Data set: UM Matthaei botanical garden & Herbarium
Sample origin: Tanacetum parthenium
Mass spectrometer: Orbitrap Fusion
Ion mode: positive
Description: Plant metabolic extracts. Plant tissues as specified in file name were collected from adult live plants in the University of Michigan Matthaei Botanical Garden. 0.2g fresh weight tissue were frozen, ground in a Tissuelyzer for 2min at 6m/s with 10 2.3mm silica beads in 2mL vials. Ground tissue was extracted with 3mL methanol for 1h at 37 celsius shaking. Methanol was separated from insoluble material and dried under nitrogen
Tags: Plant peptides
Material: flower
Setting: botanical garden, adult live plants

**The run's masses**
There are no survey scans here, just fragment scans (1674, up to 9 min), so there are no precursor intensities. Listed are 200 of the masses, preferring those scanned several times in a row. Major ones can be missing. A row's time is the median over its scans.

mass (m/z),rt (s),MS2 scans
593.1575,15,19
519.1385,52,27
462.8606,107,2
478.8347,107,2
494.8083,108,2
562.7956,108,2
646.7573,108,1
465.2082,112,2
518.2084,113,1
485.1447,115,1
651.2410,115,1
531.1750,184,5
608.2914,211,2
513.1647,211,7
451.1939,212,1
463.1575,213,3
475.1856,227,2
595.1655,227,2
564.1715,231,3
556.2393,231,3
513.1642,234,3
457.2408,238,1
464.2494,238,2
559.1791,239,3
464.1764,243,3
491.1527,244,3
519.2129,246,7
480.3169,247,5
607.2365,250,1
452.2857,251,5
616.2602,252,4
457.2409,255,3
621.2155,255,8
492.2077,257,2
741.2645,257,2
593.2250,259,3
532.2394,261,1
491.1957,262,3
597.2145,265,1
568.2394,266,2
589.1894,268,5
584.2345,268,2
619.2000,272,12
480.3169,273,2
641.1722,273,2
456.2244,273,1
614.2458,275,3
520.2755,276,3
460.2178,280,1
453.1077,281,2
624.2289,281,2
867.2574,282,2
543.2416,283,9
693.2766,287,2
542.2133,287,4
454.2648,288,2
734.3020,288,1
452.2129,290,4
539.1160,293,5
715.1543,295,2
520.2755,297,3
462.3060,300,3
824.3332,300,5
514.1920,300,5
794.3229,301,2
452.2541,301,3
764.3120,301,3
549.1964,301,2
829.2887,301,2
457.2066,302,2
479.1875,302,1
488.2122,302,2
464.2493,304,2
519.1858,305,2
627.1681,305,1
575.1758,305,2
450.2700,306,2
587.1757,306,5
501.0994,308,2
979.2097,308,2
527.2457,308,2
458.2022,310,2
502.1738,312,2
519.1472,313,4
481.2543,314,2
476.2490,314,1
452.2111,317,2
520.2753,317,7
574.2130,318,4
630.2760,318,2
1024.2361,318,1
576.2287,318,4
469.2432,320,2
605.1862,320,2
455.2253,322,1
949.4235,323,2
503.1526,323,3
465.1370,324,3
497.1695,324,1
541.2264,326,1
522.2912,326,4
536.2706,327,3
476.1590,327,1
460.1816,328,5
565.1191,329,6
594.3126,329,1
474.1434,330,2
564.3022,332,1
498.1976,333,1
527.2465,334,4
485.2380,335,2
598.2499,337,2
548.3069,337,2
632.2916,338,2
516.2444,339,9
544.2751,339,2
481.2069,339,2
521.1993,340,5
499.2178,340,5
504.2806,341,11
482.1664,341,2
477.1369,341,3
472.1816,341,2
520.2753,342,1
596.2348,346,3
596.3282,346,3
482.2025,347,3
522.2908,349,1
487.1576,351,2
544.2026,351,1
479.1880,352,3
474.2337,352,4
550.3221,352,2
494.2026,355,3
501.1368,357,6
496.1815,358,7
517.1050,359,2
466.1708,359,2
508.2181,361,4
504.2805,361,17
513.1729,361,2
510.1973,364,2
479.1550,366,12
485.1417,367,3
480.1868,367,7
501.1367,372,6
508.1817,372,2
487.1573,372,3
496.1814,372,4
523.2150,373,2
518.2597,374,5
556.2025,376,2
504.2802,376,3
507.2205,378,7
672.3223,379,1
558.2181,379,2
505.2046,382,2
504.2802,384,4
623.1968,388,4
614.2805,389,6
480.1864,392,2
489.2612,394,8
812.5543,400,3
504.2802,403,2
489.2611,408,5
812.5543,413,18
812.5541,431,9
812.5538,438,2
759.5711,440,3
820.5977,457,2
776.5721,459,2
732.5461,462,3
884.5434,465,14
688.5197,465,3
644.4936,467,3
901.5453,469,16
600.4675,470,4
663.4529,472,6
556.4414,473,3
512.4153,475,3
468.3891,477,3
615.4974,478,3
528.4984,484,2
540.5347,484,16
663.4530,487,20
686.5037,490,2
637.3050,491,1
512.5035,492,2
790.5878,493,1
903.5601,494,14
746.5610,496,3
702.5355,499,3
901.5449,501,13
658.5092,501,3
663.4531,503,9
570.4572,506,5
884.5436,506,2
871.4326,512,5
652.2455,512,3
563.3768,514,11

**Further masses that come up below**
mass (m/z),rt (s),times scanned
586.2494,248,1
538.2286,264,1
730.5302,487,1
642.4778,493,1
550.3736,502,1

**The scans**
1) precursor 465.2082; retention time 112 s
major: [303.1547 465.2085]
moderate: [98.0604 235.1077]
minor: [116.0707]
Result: [M+H]+ of C19H32N2O11; a weak lead is COC1=C(NC(CCC(N)=O)COC2OC(CO)C(O)C(O)C2O)CC(O)(CO)CC1=O or something close to it. (p = 0.51).
Assigned peaks:
465.2085: C19H33N2O11+ (precursor)
303.1547: C13H23N2O6+
235.1077: C12H15N2O3+
116.0707: C5H10NO2+
98.0604: C5H8NO+
Possible structures for C19H32N2O11 [M+H]+ (probability):
COC1=C(NC(CCC(N)=O)COC2OC(CO)C(O)C(O)C2O)CC(O)(CO)CC1=O 26%
COC1=C(NC(CCC(N)=O)COC2C(CO)OC(O)C(O)C2O)CC(O)(CO)CC1=O 13%
not listed 61%

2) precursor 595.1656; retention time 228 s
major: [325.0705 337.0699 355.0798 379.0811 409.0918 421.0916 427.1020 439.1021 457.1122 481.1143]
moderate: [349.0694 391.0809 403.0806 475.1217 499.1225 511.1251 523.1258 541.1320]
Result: [M+H]+ of Vicenin 2 (C27H30O15); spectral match. O=c1cc(-c2ccc(O)cc2)oc2c(C3OC(CO)C(O)C(O)C3O)c(O)c(C3OC(CO)C(O)C(O)C3O)c(O)c12.
Assigned peaks:
541.1320: C27H25O12+ loss of 3 H2O
523.1258: C27H23O11+
511.1251: C26H23O11+
499.1225: C25H23O11+
481.1143: C25H21O10+
457.1122: C23H21O10+
427.1020: C22H19O9+
355.0798: C19H15O7+
337.0699: C19H13O6+
325.0705: C18H13O6+

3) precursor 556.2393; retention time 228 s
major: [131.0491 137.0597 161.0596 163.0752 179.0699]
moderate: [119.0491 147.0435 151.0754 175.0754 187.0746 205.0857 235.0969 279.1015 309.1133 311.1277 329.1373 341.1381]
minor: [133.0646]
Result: [M+NH4]+ of C26H34O12; a weak lead is COc1cc(C(OC2OC(CO)C(O)C(O)C2O)C(CO)Oc2ccc(C=CCO)cc2OC)ccc1O or something close to it. (p = 0.53).
Assigned peaks:
329.1373: C19H21O5+
279.1015: C18H15O3+
235.0969: C13H15O4+
205.0857: C12H13O3+
187.0746: C12H11O2+
179.0699: C10H11O3+
175.0754: C11H11O2+
163.0752: C10H11O2+
161.0596: C10H9O2+
151.0754: C9H11O2+
147.0435: C9H7O2+
137.0597: C8H9O2+
133.0646: C9H9O+
131.0491: C9H7O+
119.0491: C8H7O+

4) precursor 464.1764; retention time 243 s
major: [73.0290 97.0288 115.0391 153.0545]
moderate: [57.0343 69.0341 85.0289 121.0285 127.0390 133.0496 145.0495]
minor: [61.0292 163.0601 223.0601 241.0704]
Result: Putatively Gaultherin (C19H26O12, [M+NH4]+): COC(=O)c1ccccc1OC1OC(COC2OCC(O)C(O)C2O)C(O)C(O)C1O Stereochemistry is not determined.
Assigned peaks:
241.0704: C11H13O6+
223.0601: C11H11O5+
163.0601: C6H11O5+
153.0545: C8H9O3+
145.0495: C6H9O4+
133.0496: C5H9O4+
127.0390: C6H7O3+
121.0285: C7H5O2+
115.0391: C5H7O3+
97.0288: C5H5O2+
85.0289: C4H5O2+
73.0290: C3H5O2+
69.0341: C4H5O+
61.0292: C2H5O2+
57.0343: C3H5O+

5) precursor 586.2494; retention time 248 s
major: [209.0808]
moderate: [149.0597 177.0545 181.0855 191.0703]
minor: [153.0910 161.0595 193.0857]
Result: [M+NH4]+ of C27H36O13; a weak lead is Citrusin B, COc1cc(C(O)C(CO)Oc2c(OC)cc(C=CCO)cc2OC)ccc1OC1OC(CO)C(O)C(O)C1O or something close to it. (p = 0.52).
Assigned peaks:
209.0808: C11H13O4+
193.0857: C11H13O3+
191.0703: C11H11O3+
181.0855: C10H13O3+
177.0545: C10H9O3+
161.0595: C10H9O2+
153.0910: C9H13O2+
149.0597: C9H9O2+
Possible structures for C27H36O13 [M+NH4]+ (probability):
Citrusin B, COc1cc(C(O)C(CO)Oc2c(OC)cc(C=CCO)cc2OC)ccc1OC1OC(CO)C(O)C(O)C1O 30%
Guaiacylglycerol beta-sinapyl ether 7-O-glucoside, COc1cc(C(OC2OC(CO)C(O)C(O)C2O)C(CO)Oc2c(OC)cc(C=CCO)cc2OC)ccc1O 11%
COc1cc(C(O)C(CO)Oc2c(OC)cc(C=CCOC3OC(CO)C(O)C(O)C3O)cc2OC)ccc1O 3%
not listed 56%

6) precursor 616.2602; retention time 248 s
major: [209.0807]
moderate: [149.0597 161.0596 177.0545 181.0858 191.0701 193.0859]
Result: [M+NH4]+ of C28H38O14; a weak lead is COc1cc(C=CCO)cc(OC)c1OC(CO)C(O)c1cc(OC)c(OC2OC(CO)C(O)C(O)C2O)c(OC)c1 or something close to it. (p = 0.52). Likely class: Lignan glycosides.
Assigned peaks:
209.0807: C11H13O4+
193.0859: C11H13O3+
191.0701: C11H11O3+
181.0858: C10H13O3+
177.0545: C10H9O3+
161.0596: C10H9O2+
149.0597: C9H9O2+
Possible structures for C28H38O14 [M+NH4]+ (probability):
COc1cc(C=CCO)cc(OC)c1OC(CO)C(O)c1cc(OC)c(OC2OC(CO)C(O)C(O)C2O)c(OC)c1 11%
COc1cc(C(O)C(COC2OC(CO)C(O)C(O)C2O)Oc2c(OC)cc(C=CCO)cc2OC)cc(OC)c1O 9%
COc1cc(C(O)C(CO)Oc2c(OC)cc(C=CCOC3OC(CO)C(O)C(O)C3O)cc2OC)cc(OC)c1O 4%
COc1cc(C(O)C(COC2C(O)OC(CO)C(O)C2O)Oc2c(OC)cc(C=CCO)cc2OC)cc(OC)c1O 3%
not listed 73%

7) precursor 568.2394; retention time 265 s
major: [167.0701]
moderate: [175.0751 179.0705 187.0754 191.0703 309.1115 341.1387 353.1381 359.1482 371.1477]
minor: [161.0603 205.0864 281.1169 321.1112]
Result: [M+NH4]+ of C27H34O12; a weak lead is Scorzonoside, COc1cc(C2Oc3c(OC)cc(C=CCO)cc3C2CO)cc(OC)c1OC1OC(CO)C(O)C(O)C1O or something close to it. (p = 0.52).
Assigned peaks:
371.1477: C21H23O6+
359.1482: C20H23O6+
341.1387: C20H21O5+
309.1115: C19H17O4+
281.1169: C18H17O3+
205.0864: C12H13O3+
191.0703: C11H11O3+
187.0754: C12H11O2+
179.0705: C10H11O3+
175.0751: C11H11O2+
167.0701: C9H11O3+
161.0603: C10H9O2+
Possible structures for C27H34O12 [M+NH4]+ (probability):
Scorzonoside, COc1cc(C2Oc3c(OC)cc(C=CCO)cc3C2CO)cc(OC)c1OC1OC(CO)C(O)C(O)C1O 13%
COc1cc(C2Oc3c(OC)cc(C=CCO)cc3C2COC2OC(CO)C(O)C(O)C2O)cc(OC)c1O 4%
not listed 83%

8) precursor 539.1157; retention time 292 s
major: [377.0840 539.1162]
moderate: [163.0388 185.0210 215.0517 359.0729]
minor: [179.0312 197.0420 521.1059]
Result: Neutral formula C25H24O12 ([M+Na]+); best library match Isochlorogenic acid A, SMILES O=C(C=Cc1ccc(O)c(O)c1)OC1CC(O)(C(=O)O)CC(OC(=O)C=Cc2ccc(O)c(O)c2)C1O. No standard was run, so an isomer is possible.
Assigned peaks:
539.1162: C25H24NaO12+ (precursor)
521.1059: C25H22NaO11+ loss of H2O
377.0840: C16H18NaO9+
359.0729: C16H16NaO8+
215.0517: C7H12NaO6+
197.0420: C7H10NaO5+
185.0210: C9H6NaO3+
179.0312: C7H8NaO4+
163.0388: C9H7O3+ caffeoyl acylium

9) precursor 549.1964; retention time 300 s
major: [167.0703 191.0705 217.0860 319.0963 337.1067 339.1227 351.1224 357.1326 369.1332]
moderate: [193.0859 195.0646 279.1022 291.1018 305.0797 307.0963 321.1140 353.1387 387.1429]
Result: [M+H]+ of C27H32O12; a weak lead is COc1cc(C2Oc3c(OC)cc(C=CC=O)cc3C2COC2OC(CO)C(O)C(O)C2O)cc(OC)c1O or something close to it. (p = 0.51).
Assigned peaks:
387.1429: C21H23O7+
369.1332: C21H21O6+
357.1326: C20H21O6+
353.1387: C21H21O5+
351.1224: C21H19O5+
339.1227: C20H19O5+
337.1067: C20H17O5+
321.1140: C20H17O4+
307.0963: C19H15O4+
291.1018: C19H15O3+
279.1022: C18H15O3+
217.0860: C13H13O3+
195.0646: C10H11O4+
193.0859: C11H13O3+
191.0705: C11H11O3+
167.0703: C9H11O3+
Possible structures for C27H32O12 [M+H]+ (probability):
COc1cc(C2Oc3c(OC)cc(C=CC=O)cc3C2COC2OC(CO)C(O)C(O)C2O)cc(OC)c1O 27%
not listed 73%

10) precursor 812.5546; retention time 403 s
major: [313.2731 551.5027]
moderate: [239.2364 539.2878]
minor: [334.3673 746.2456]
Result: sulfoquinovosyldiacylglycerol; SQDG 16:0_16:0; C41H78O12S; [M+NH4]+. Branching and the place of the chain on the backbone are not determined.
Assigned peaks:
551.5027: C35H67O4+
539.2878: C25H47O10S+
313.2731: C19H37O3+
239.2364: C16H31O+

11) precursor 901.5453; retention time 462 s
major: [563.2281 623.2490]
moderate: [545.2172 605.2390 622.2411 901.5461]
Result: [M+H]+ of C55H72N4O7; a weak lead is C=CC1=C(C)C2=NC1=CC1=NC(=C(CC)C1=CO)C=c1[nH]c3c(c1C)C(=O)C(O)(C(=O)OC)C=3C1=NC(=C2)C(C)C1CCC(=O)OCC=C(C)CCCC(C)CCCC(C)CCCC(C)C or something close to it. (p = 0.51).
Assigned peaks:
901.5461: C55H73N4O7+ (precursor)
623.2490: C35H35N4O7+
622.2411: C35H34N4O7+•
605.2390: C35H33N4O6+
563.2281: C33H31N4O5+
545.2172: C33H29N4O4+

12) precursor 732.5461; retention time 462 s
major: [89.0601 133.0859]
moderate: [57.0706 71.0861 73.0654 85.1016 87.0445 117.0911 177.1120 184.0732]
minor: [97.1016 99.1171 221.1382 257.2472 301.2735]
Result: [M+NH4]+ of C36H74O13; a weak lead is CCCCCCCCCCCCOCCOCCOCCOCCOCCOCCOCCOCCOCCOCCOCCOCCO or something close to it. (p = 0.53).
Assigned peaks:
301.2735: C18H37O3+
257.2472: C16H33O2+
221.1382: C10H21O5+
177.1120: C8H17O4+
133.0859: C6H13O3+
117.0911: C6H13O2+
99.1171: C7H15+
97.1016: C7H13+
89.0601: C4H9O2+
87.0445: C4H7O2+
85.1016: C6H13+
73.0654: C4H9O+
71.0861: C5H11+
57.0706: C4H9+

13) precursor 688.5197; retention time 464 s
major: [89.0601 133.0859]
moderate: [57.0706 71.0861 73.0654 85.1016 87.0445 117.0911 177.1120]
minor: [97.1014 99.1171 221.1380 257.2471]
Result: [M+NH4]+ of C34H70O12; a weak lead is CCCCCCCCCCCCOCCOCCOCCOCCOCCOCCOCCOCCOCCOCCOCCO or something close to it. (p = 0.57).
Assigned peaks:
257.2471: C16H33O2+
221.1380: C10H21O5+
177.1120: C8H17O4+
133.0859: C6H13O3+
117.0911: C6H13O2+
99.1171: C7H15+
97.1014: C7H13+
89.0601: C4H9O2+
87.0445: C4H7O2+
85.1016: C6H13+
73.0654: C4H9O+
71.0861: C5H11+
57.0706: C4H9+

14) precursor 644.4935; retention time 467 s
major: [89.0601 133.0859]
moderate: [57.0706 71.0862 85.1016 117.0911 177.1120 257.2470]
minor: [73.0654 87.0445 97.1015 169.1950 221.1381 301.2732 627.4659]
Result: [M+NH4]+ of C32H66O11; a weak lead is CCCCCCCCCCCCOCCOCCOCCOCCOCCOCCOCCOCCOCCOCCO or something close to it. (p = 0.54).
Assigned peaks:
627.4659: C32H67O11+ loss of NH3
301.2732: C18H37O3+
257.2470: C16H33O2+
221.1381: C10H21O5+
177.1120: C8H17O4+
169.1950: C12H25+
133.0859: C6H13O3+
117.0911: C6H13O2+
97.1015: C7H13+
89.0601: C4H9O2+
87.0445: C4H7O2+
85.1016: C6H13+
73.0654: C4H9O+
71.0862: C5H11+
57.0706: C4H9+

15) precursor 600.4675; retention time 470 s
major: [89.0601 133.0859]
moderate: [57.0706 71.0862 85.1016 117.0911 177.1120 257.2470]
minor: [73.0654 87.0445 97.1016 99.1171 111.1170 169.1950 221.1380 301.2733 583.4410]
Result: Neutral formula C30H62O10 ([M+NH4]+); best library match Polidocanol, SMILES CCCCCCCCCCCCOCCOCCOCCOCCOCCOCCOCCOCCOCCO. Chain isomers are possible.
Assigned peaks:
583.4410: C30H63O10+ loss of NH3
301.2733: C18H37O3+
257.2470: C16H33O2+
221.1380: C10H21O5+
177.1120: C8H17O4+
169.1950: C12H25+
133.0859: C6H13O3+
117.0911: C6H13O2+
111.1170: C8H15+
99.1171: C7H15+
97.1016: C7H13+
89.0601: C4H9O2+
87.0445: C4H7O2+
85.1016: C6H13+
73.0654: C4H9O+
71.0862: C5H11+
57.0706: C4H9+

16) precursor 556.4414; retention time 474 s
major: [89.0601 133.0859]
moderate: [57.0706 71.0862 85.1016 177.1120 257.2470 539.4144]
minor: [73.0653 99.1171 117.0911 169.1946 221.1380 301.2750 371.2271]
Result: [M+NH4]+ of C28H58O9; a weak lead is Octaethylene glycol monododecyl ether, CCCCCCCCCCCCOCCOCCOCCOCCOCCOCCOCCOCCO or something close to it. (p = 0.57). Likely class: Organooxygen compounds.
Assigned peaks:
539.4144: C28H59O9+ loss of NH3
371.2271: C16H35O9+
301.2750: C18H37O3+
257.2470: C16H33O2+
221.1380: C10H21O5+
177.1120: C8H17O4+
169.1946: C12H25+
133.0859: C6H13O3+
117.0911: C6H13O2+
99.1171: C7H15+
89.0601: C4H9O2+
85.1016: C6H13+
73.0653: C4H9O+
71.0862: C5H11+
57.0706: C4H9+

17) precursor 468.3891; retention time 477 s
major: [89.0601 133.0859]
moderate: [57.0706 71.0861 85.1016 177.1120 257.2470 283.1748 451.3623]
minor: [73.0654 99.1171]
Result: [M+NH4]+ of C24H50O7; a weak lead is Hexaethylene glycol monododecyl ether, CCCCCCCCCCCCOCCOCCOCCOCCOCCOCCO or something close to it. (p = 0.57).
Assigned peaks:
451.3623: C24H51O7+ loss of NH3
283.1748: C12H27O7+
257.2470: C16H33O2+
99.1171: C7H15+
85.1016: C6H13+
73.0654: C4H9O+
71.0861: C5H11+
57.0706: C4H9+

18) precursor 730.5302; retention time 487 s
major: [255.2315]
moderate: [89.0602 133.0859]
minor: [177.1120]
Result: Likely CCCCCCCCCCCCCC(=O)OCCOCCOCCOCCOCCOCCOCCOCCOCCOCCOCCO or a close isomer (C36H72O13, [M+NH4]+). (p = 0.75).
Assigned peaks:
255.2315: C16H31O2+
177.1120: C8H17O4+
133.0859: C6H13O3+
89.0602: C4H9O2+

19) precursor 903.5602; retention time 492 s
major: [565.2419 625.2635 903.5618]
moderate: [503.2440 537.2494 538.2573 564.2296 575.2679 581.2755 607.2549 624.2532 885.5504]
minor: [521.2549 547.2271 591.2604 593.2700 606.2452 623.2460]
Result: [M+H]+ of C55H74N4O7; a weak lead is C=Cc1c(C)c2cc3nc(c4c5nc(cc6[nH]c(cc1[nH]2)c(C)c6CC)C(C)=C5C(=O)OC4(O)C(=O)OC)C(CCC(=O)OCC=C(C)CCCC(C)CCCC(C)CCCC(C)C)C3C or something close to it. (p = 0.61).
Assigned peaks:
903.5618: C55H75N4O7+ (precursor)
885.5504: C55H73N4O6+ loss of H2O
625.2635: C35H37N4O7+
607.2549: C35H35N4O6+
591.2604: C35H35N4O5+
581.2755: C34H37N4O5+
575.2679: C35H35N4O4+
537.2494: C32H33N4O4+

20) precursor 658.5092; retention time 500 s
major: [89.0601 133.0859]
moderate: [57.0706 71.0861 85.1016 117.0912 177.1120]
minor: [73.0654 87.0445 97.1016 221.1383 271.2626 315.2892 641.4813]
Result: [M+NH4]+ of C33H68O11; a weak lead is C13-Alcohol-10-ethoxylate, CCCCCCCCCCCCCOCCOCCOCCOCCOCCOCCOCCOCCOCCOCCO or something close to it. (p = 0.53). Likely class: Organooxygen compounds.
Assigned peaks:
641.4813: C33H69O11+ loss of NH3
315.2892: C19H39O3+
271.2626: C17H35O2+
221.1383: C10H21O5+
177.1120: C8H17O4+
133.0859: C6H13O3+
117.0912: C6H13O2+
97.1016: C7H13+
89.0601: C4H9O2+
87.0445: C4H7O2+
85.1016: C6H13+
73.0654: C4H9O+
71.0861: C5H11+
57.0706: C4H9+
Possible structures for C33H68O11 [M+NH4]+ (probability):
C13-Alcohol-10-ethoxylate, CCCCCCCCCCCCCOCCOCCOCCOCCOCCOCCOCCOCCOCCOCCO 38%
CC(C)CCCCCCCCCCOCCOCCOCCOCCOCCOCCOCCOCCOCCOCCO 4%
not listed 58%

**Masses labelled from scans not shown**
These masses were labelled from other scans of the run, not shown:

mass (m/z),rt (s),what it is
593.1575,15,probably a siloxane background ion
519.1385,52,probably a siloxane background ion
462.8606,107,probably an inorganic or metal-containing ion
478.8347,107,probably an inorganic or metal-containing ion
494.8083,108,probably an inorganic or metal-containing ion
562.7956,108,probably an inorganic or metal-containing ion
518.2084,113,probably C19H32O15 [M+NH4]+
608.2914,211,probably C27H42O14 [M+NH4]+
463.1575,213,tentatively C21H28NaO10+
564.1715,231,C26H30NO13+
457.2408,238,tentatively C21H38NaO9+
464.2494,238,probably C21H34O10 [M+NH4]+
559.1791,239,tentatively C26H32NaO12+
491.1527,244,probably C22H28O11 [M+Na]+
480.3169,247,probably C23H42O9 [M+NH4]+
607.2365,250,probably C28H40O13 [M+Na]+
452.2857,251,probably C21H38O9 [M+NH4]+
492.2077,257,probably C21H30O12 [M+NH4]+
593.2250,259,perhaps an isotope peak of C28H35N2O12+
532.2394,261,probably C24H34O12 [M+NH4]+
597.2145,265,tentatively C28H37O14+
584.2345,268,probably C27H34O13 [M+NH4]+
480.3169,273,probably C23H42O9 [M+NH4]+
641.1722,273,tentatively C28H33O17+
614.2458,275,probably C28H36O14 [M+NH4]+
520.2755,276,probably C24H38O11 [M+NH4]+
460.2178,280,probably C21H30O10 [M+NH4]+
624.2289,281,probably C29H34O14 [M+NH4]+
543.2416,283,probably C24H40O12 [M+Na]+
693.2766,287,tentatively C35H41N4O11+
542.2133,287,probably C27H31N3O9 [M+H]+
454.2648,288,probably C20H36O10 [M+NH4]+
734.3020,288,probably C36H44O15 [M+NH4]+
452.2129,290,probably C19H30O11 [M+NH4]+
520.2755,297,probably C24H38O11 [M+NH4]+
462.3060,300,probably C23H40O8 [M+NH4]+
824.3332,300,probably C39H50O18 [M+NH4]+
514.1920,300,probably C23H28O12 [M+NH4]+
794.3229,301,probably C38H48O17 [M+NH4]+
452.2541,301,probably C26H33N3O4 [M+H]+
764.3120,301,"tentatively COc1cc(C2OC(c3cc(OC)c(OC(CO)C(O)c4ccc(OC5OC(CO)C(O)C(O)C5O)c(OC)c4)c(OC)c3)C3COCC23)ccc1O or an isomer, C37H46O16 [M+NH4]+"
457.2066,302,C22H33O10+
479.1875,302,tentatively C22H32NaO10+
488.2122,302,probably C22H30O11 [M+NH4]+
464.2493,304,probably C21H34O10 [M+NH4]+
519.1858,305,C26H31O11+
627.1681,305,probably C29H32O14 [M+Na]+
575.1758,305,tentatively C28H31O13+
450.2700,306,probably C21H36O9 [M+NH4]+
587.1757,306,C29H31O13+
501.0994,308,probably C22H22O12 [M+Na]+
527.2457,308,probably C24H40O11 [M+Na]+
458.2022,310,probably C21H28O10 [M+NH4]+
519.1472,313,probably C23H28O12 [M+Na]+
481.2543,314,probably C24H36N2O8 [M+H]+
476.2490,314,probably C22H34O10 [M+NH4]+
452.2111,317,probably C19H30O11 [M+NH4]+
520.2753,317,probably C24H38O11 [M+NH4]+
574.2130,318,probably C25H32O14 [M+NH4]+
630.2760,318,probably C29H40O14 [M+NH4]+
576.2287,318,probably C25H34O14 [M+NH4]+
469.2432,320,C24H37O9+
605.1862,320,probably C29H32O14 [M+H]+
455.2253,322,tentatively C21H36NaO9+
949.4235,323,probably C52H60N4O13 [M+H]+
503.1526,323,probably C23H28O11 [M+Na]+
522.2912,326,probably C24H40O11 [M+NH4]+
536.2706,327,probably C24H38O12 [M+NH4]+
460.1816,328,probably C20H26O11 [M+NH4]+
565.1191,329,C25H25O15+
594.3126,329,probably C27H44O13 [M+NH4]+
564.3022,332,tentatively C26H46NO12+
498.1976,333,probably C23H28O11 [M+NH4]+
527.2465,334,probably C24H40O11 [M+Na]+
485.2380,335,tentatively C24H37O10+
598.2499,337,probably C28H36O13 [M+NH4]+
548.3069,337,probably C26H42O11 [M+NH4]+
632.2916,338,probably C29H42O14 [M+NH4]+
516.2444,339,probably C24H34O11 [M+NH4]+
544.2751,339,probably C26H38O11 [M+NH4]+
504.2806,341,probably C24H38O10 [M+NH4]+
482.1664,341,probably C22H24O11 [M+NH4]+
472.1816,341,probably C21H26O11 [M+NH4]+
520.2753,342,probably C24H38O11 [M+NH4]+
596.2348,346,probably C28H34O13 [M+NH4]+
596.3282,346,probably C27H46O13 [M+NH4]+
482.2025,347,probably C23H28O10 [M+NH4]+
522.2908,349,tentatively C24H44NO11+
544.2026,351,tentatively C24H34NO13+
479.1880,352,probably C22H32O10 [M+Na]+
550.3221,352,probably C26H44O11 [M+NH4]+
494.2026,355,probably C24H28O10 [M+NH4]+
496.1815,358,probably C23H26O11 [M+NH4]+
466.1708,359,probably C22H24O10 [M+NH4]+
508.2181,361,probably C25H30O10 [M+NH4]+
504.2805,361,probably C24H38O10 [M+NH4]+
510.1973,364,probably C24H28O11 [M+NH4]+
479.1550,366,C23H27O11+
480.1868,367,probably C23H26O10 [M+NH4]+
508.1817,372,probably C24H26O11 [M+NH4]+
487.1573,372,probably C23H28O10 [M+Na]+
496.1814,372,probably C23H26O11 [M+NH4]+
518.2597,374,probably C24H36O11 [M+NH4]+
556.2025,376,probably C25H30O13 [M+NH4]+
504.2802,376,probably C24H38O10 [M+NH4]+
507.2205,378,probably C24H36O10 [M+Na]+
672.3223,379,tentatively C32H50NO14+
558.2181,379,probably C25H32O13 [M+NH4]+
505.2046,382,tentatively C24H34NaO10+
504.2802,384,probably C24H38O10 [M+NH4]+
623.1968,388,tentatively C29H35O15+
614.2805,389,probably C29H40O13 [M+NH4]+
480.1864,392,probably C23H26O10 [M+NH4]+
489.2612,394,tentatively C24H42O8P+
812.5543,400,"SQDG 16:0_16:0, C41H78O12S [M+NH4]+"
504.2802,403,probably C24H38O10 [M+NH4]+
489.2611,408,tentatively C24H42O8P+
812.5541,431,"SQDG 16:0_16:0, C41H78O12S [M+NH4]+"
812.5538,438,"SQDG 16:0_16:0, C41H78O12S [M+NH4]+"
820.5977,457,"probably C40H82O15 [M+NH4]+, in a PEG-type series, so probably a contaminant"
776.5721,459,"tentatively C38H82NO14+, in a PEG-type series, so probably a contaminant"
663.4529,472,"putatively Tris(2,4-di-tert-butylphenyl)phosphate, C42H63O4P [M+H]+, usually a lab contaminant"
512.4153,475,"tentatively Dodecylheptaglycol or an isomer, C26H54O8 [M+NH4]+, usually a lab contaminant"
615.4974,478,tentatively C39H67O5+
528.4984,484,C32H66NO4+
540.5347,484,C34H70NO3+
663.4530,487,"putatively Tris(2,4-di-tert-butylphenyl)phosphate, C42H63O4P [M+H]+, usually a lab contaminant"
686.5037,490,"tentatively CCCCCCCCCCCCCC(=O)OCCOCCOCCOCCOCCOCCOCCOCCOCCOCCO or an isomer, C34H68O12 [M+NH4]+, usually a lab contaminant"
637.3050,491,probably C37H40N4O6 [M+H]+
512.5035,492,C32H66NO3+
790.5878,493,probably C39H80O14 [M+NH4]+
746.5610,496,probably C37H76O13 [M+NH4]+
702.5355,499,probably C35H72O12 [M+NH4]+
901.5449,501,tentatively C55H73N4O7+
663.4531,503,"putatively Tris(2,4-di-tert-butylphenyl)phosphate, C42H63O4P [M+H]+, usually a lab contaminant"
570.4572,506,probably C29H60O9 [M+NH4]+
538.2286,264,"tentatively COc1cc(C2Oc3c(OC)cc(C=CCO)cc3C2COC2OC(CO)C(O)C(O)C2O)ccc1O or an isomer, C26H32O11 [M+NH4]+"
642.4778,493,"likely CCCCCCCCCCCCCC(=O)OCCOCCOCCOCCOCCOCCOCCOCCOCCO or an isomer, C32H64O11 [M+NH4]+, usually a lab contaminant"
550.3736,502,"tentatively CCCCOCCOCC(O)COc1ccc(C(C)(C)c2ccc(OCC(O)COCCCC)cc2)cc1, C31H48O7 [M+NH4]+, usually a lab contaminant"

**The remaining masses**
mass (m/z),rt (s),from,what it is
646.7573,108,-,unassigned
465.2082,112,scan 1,"tentatively COC1=C(NC(CCC(N)=O)COC2OC(CO)C(O)C(O)C2O)CC(O)(CO)CC1=O or an isomer, C19H32N2O11 [M+H]+"
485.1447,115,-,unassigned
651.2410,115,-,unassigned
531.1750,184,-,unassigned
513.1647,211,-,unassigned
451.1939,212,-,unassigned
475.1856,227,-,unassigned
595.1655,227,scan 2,"putatively Vicenin 2, C27H30O15 [M+H]+"
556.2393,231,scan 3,"tentatively COc1cc(C(OC2OC(CO)C(O)C(O)C2O)C(CO)Oc2ccc(C=CCO)cc2OC)ccc1O or an isomer, C26H34O12 [M+NH4]+"
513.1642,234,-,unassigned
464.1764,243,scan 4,"putatively Gaultherin or an isomer, C19H26O12 [M+NH4]+"
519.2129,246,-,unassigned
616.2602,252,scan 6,"tentatively COc1cc(C=CCO)cc(OC)c1OC(CO)C(O)c1cc(OC)c(OC2OC(CO)C(O)C(O)C2O)c(OC)c1 or an isomer, C28H38O14 [M+NH4]+"
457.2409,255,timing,probably [M+Na]+ of the molecule that gives 452.2857 (C21H38O9)
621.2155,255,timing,probably [M+Na]+ of the molecule that gives 616.2602 (C28H38O14)
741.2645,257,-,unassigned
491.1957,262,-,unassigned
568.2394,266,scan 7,"tentatively Scorzonoside or an isomer, C27H34O12 [M+NH4]+"
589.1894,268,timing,probably [M+Na]+ of the molecule that gives 584.2345 (C27H34O13)
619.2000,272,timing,probably [M+Na]+ of the molecule that gives 614.2458 (C28H36O14)
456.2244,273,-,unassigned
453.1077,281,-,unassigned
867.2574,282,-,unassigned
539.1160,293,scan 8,"putatively Isochlorogenic acid A, C25H24O12 [M+Na]+"
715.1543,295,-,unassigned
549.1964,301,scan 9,"tentatively COc1cc(C2Oc3c(OC)cc(C=CC=O)cc3C2COC2OC(CO)C(O)C(O)C2O)cc(OC)c1O or an isomer, C27H32O12 [M+H]+"
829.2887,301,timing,probably [M+Na]+ of the molecule that gives 824.3332 (C39H50O18)
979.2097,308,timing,probably [2M+Na]+ of the molecule that gives 501.0994 (C22H22O12)
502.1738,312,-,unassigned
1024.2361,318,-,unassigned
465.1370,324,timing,probably [M+Na]+ of the molecule that gives 460.1816 (C20H26O11)
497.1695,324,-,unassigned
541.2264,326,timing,probably [M+Na]+ of the molecule that gives 536.2706 (C24H38O12)
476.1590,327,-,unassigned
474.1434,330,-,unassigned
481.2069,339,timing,probably [M+H-H2O]+ of the molecule that gives 516.2444 (C24H34O11)
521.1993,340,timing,probably [M+Na]+ of the molecule that gives 516.2444 (C24H34O11)
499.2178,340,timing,probably [M+H]+ of the molecule that gives 516.2444 (C24H34O11)
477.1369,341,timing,probably [M+Na]+ of the molecule that gives 472.1816 (C21H26O11)
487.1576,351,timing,probably [M+Na]+ of the molecule that gives 482.2025 (C23H28O10)
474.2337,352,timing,probably [M+NH4]+ of the molecule that gives 479.1880 (C22H32O10)
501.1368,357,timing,probably [M+Na]+ of the molecule that gives 496.1815 (C23H26O11)
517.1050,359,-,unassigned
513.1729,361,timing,probably [M+Na]+ of the molecule that gives 508.2181 (C25H30O10)
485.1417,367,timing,probably [M+Na]+ of the molecule that gives 480.1868 (C23H26O10)
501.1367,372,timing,probably [M+Na]+ of the molecule that gives 496.1814 (C23H26O11)
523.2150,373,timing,probably [M+Na]+ of the molecule that gives 518.2597 (C24H36O11)
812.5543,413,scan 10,"SQDG 16:0_16:0, C41H78O12S [M+NH4]+"
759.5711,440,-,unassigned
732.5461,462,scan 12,"tentatively CCCCCCCCCCCCOCCOCCOCCOCCOCCOCCOCCOCCOCCOCCOCCOCCO or an isomer, C36H74O13 [M+NH4]+, usually a lab contaminant"
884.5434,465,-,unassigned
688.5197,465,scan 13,"tentatively CCCCCCCCCCCCOCCOCCOCCOCCOCCOCCOCCOCCOCCOCCOCCO or an isomer, C34H70O12 [M+NH4]+, usually a lab contaminant"
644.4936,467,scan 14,"tentatively CCCCCCCCCCCCOCCOCCOCCOCCOCCOCCOCCOCCOCCOCCO or an isomer, C32H66O11 [M+NH4]+, usually a lab contaminant"
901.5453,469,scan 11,"tentatively C=CC1=C(C)C2=NC1=CC1=NC(=C(CC)C1=CO)C=c1[nH]c3c(c1C)C(=O)C(O)(C(=O)OC)C=3C1=NC(=C2)C(C)C1CCC(=O)OCC=C(C)CCCC(C)CCCC(C)CCCC(C)C or an isomer, C55H72N4O7 [M+H]+"
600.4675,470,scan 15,"putatively Polidocanol or an isomer, C30H62O10 [M+NH4]+, usually a lab contaminant"
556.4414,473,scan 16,"tentatively Octaethylene glycol monododecyl ether or an isomer, C28H58O9 [M+NH4]+, usually a lab contaminant"
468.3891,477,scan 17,"tentatively Hexaethylene glycol monododecyl ether or an isomer, C24H50O7 [M+NH4]+, usually a lab contaminant"
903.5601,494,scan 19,"tentatively C=Cc1c(C)c2cc3nc(c4c5nc(cc6[nH]c(cc1[nH]2)c(C)c6CC)C(C)=C5C(=O)OC4(O)C(=O)OC)C(CCC(=O)OCC=C(C)CCCC(C)CCCC(C)CCCC(C)C)C3C or an isomer, C55H74N4O7 [M+H]+"
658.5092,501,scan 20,"tentatively C13-Alcohol-10-ethoxylate or an isomer, C33H68O11 [M+NH4]+, usually a lab contaminant"
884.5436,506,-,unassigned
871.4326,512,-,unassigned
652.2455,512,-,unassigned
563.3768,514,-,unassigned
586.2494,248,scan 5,"tentatively Citrusin B or an isomer, C27H36O13 [M+NH4]+"
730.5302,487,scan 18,"likely CCCCCCCCCCCCCC(=O)OCCOCCOCCOCCOCCOCCOCCOCCOCCOCCOCCO or an isomer, C36H72O13 [M+NH4]+, usually a lab contaminant"

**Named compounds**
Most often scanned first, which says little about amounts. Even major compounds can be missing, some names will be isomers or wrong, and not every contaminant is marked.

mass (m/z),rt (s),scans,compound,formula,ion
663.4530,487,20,"putatively Tris(2,4-di-tert-butylphenyl)phosphate, usually a lab contaminant",C42H63O4P,[M+H]+
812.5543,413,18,SQDG 16:0_16:0,C41H78O12S,[M+NH4]+
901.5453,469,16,tentatively C=CC1=C(C)C2=NC1=CC1=NC(=C(CC)C1=CO)C=c1[nH]c3c(c1C)C(=O)C(O)(C(=O)OC)C=3C1=NC(=C2)C(C)C1CCC(=O)OCC=C(C)CCCC(C)CCCC(C)CCCC(C)C or an isomer,C55H72N4O7,[M+H]+
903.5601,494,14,tentatively C=Cc1c(C)c2cc3nc(c4c5nc(cc6[nH]c(cc1[nH]2)c(C)c6CC)C(C)=C5C(=O)OC4(O)C(=O)OC)C(CCC(=O)OCC=C(C)CCCC(C)CCCC(C)CCCC(C)C)C3C or an isomer,C55H74N4O7,[M+H]+
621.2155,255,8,tentatively COc1cc(C=CCO)cc(OC)c1OC(CO)C(O)c1cc(OC)c(OC2OC(CO)C(O)C(O)C2O)c(OC)c1 or an isomer,C28H38O14,probably [M+Na]+
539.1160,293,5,putatively Isochlorogenic acid A,C25H24O12,[M+Na]+
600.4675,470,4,"putatively Polidocanol or an isomer, usually a lab contaminant",C30H62O10,[M+NH4]+
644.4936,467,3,"tentatively CCCCCCCCCCCCOCCOCCOCCOCCOCCOCCOCCOCCOCCOCCO or an isomer, usually a lab contaminant",C32H66O11,[M+NH4]+
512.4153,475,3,"tentatively Dodecylheptaglycol or an isomer, usually a lab contaminant",C26H54O8,[M+NH4]+
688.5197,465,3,"tentatively CCCCCCCCCCCCOCCOCCOCCOCCOCCOCCOCCOCCOCCOCCOCCO or an isomer, usually a lab contaminant",C34H70O12,[M+NH4]+
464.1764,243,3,putatively Gaultherin or an isomer,C19H26O12,[M+NH4]+
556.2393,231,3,tentatively COc1cc(C(OC2OC(CO)C(O)C(O)C2O)C(CO)Oc2ccc(C=CCO)cc2OC)ccc1O or an isomer,C26H34O12,[M+NH4]+
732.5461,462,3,"tentatively CCCCCCCCCCCCOCCOCCOCCOCCOCCOCCOCCOCCOCCOCCOCCOCCO or an isomer, usually a lab contaminant",C36H74O13,[M+NH4]+
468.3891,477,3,"tentatively Hexaethylene glycol monododecyl ether or an isomer, usually a lab contaminant",C24H50O7,[M+NH4]+
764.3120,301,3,tentatively COc1cc(C2OC(c3cc(OC)c(OC(CO)C(O)c4ccc(OC5OC(CO)C(O)C(O)C5O)c(OC)c4)c(OC)c3)C3COCC23)ccc1O or an isomer,C37H46O16,[M+NH4]+
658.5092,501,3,"tentatively C13-Alcohol-10-ethoxylate or an isomer, usually a lab contaminant",C33H68O11,[M+NH4]+
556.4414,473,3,"tentatively Octaethylene glycol monododecyl ether or an isomer, usually a lab contaminant",C28H58O9,[M+NH4]+
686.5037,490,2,"tentatively CCCCCCCCCCCCCC(=O)OCCOCCOCCOCCOCCOCCOCCOCCOCCOCCO or an isomer, usually a lab contaminant",C34H68O12,[M+NH4]+
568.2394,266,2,tentatively Scorzonoside or an isomer,C27H34O12,[M+NH4]+
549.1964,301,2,tentatively COc1cc(C2Oc3c(OC)cc(C=CC=O)cc3C2COC2OC(CO)C(O)C(O)C2O)cc(OC)c1O or an isomer,C27H32O12,[M+H]+
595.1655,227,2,putatively Vicenin 2,C27H30O15,[M+H]+
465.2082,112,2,tentatively COC1=C(NC(CCC(N)=O)COC2OC(CO)C(O)C(O)C2O)CC(O)(CO)CC1=O or an isomer,C19H32N2O11,[M+H]+
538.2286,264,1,tentatively COc1cc(C2Oc3c(OC)cc(C=CCO)cc3C2COC2OC(CO)C(O)C(O)C2O)ccc1O or an isomer,C26H32O11,[M+NH4]+
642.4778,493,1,"likely CCCCCCCCCCCCCC(=O)OCCOCCOCCOCCOCCOCCOCCOCCOCCO or an isomer, usually a lab contaminant",C32H64O11,[M+NH4]+
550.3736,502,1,"tentatively CCCCOCCOCC(O)COc1ccc(C(C)(C)c2ccc(OCC(O)COCCCC)cc2)cc1, usually a lab contaminant",C31H48O7,[M+NH4]+
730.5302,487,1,"likely CCCCCCCCCCCCCC(=O)OCCOCCOCCOCCOCCOCCOCCOCCOCCOCCOCCO or an isomer, usually a lab contaminant",C36H72O13,[M+NH4]+
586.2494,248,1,tentatively Citrusin B or an isomer,C27H36O13,[M+NH4]+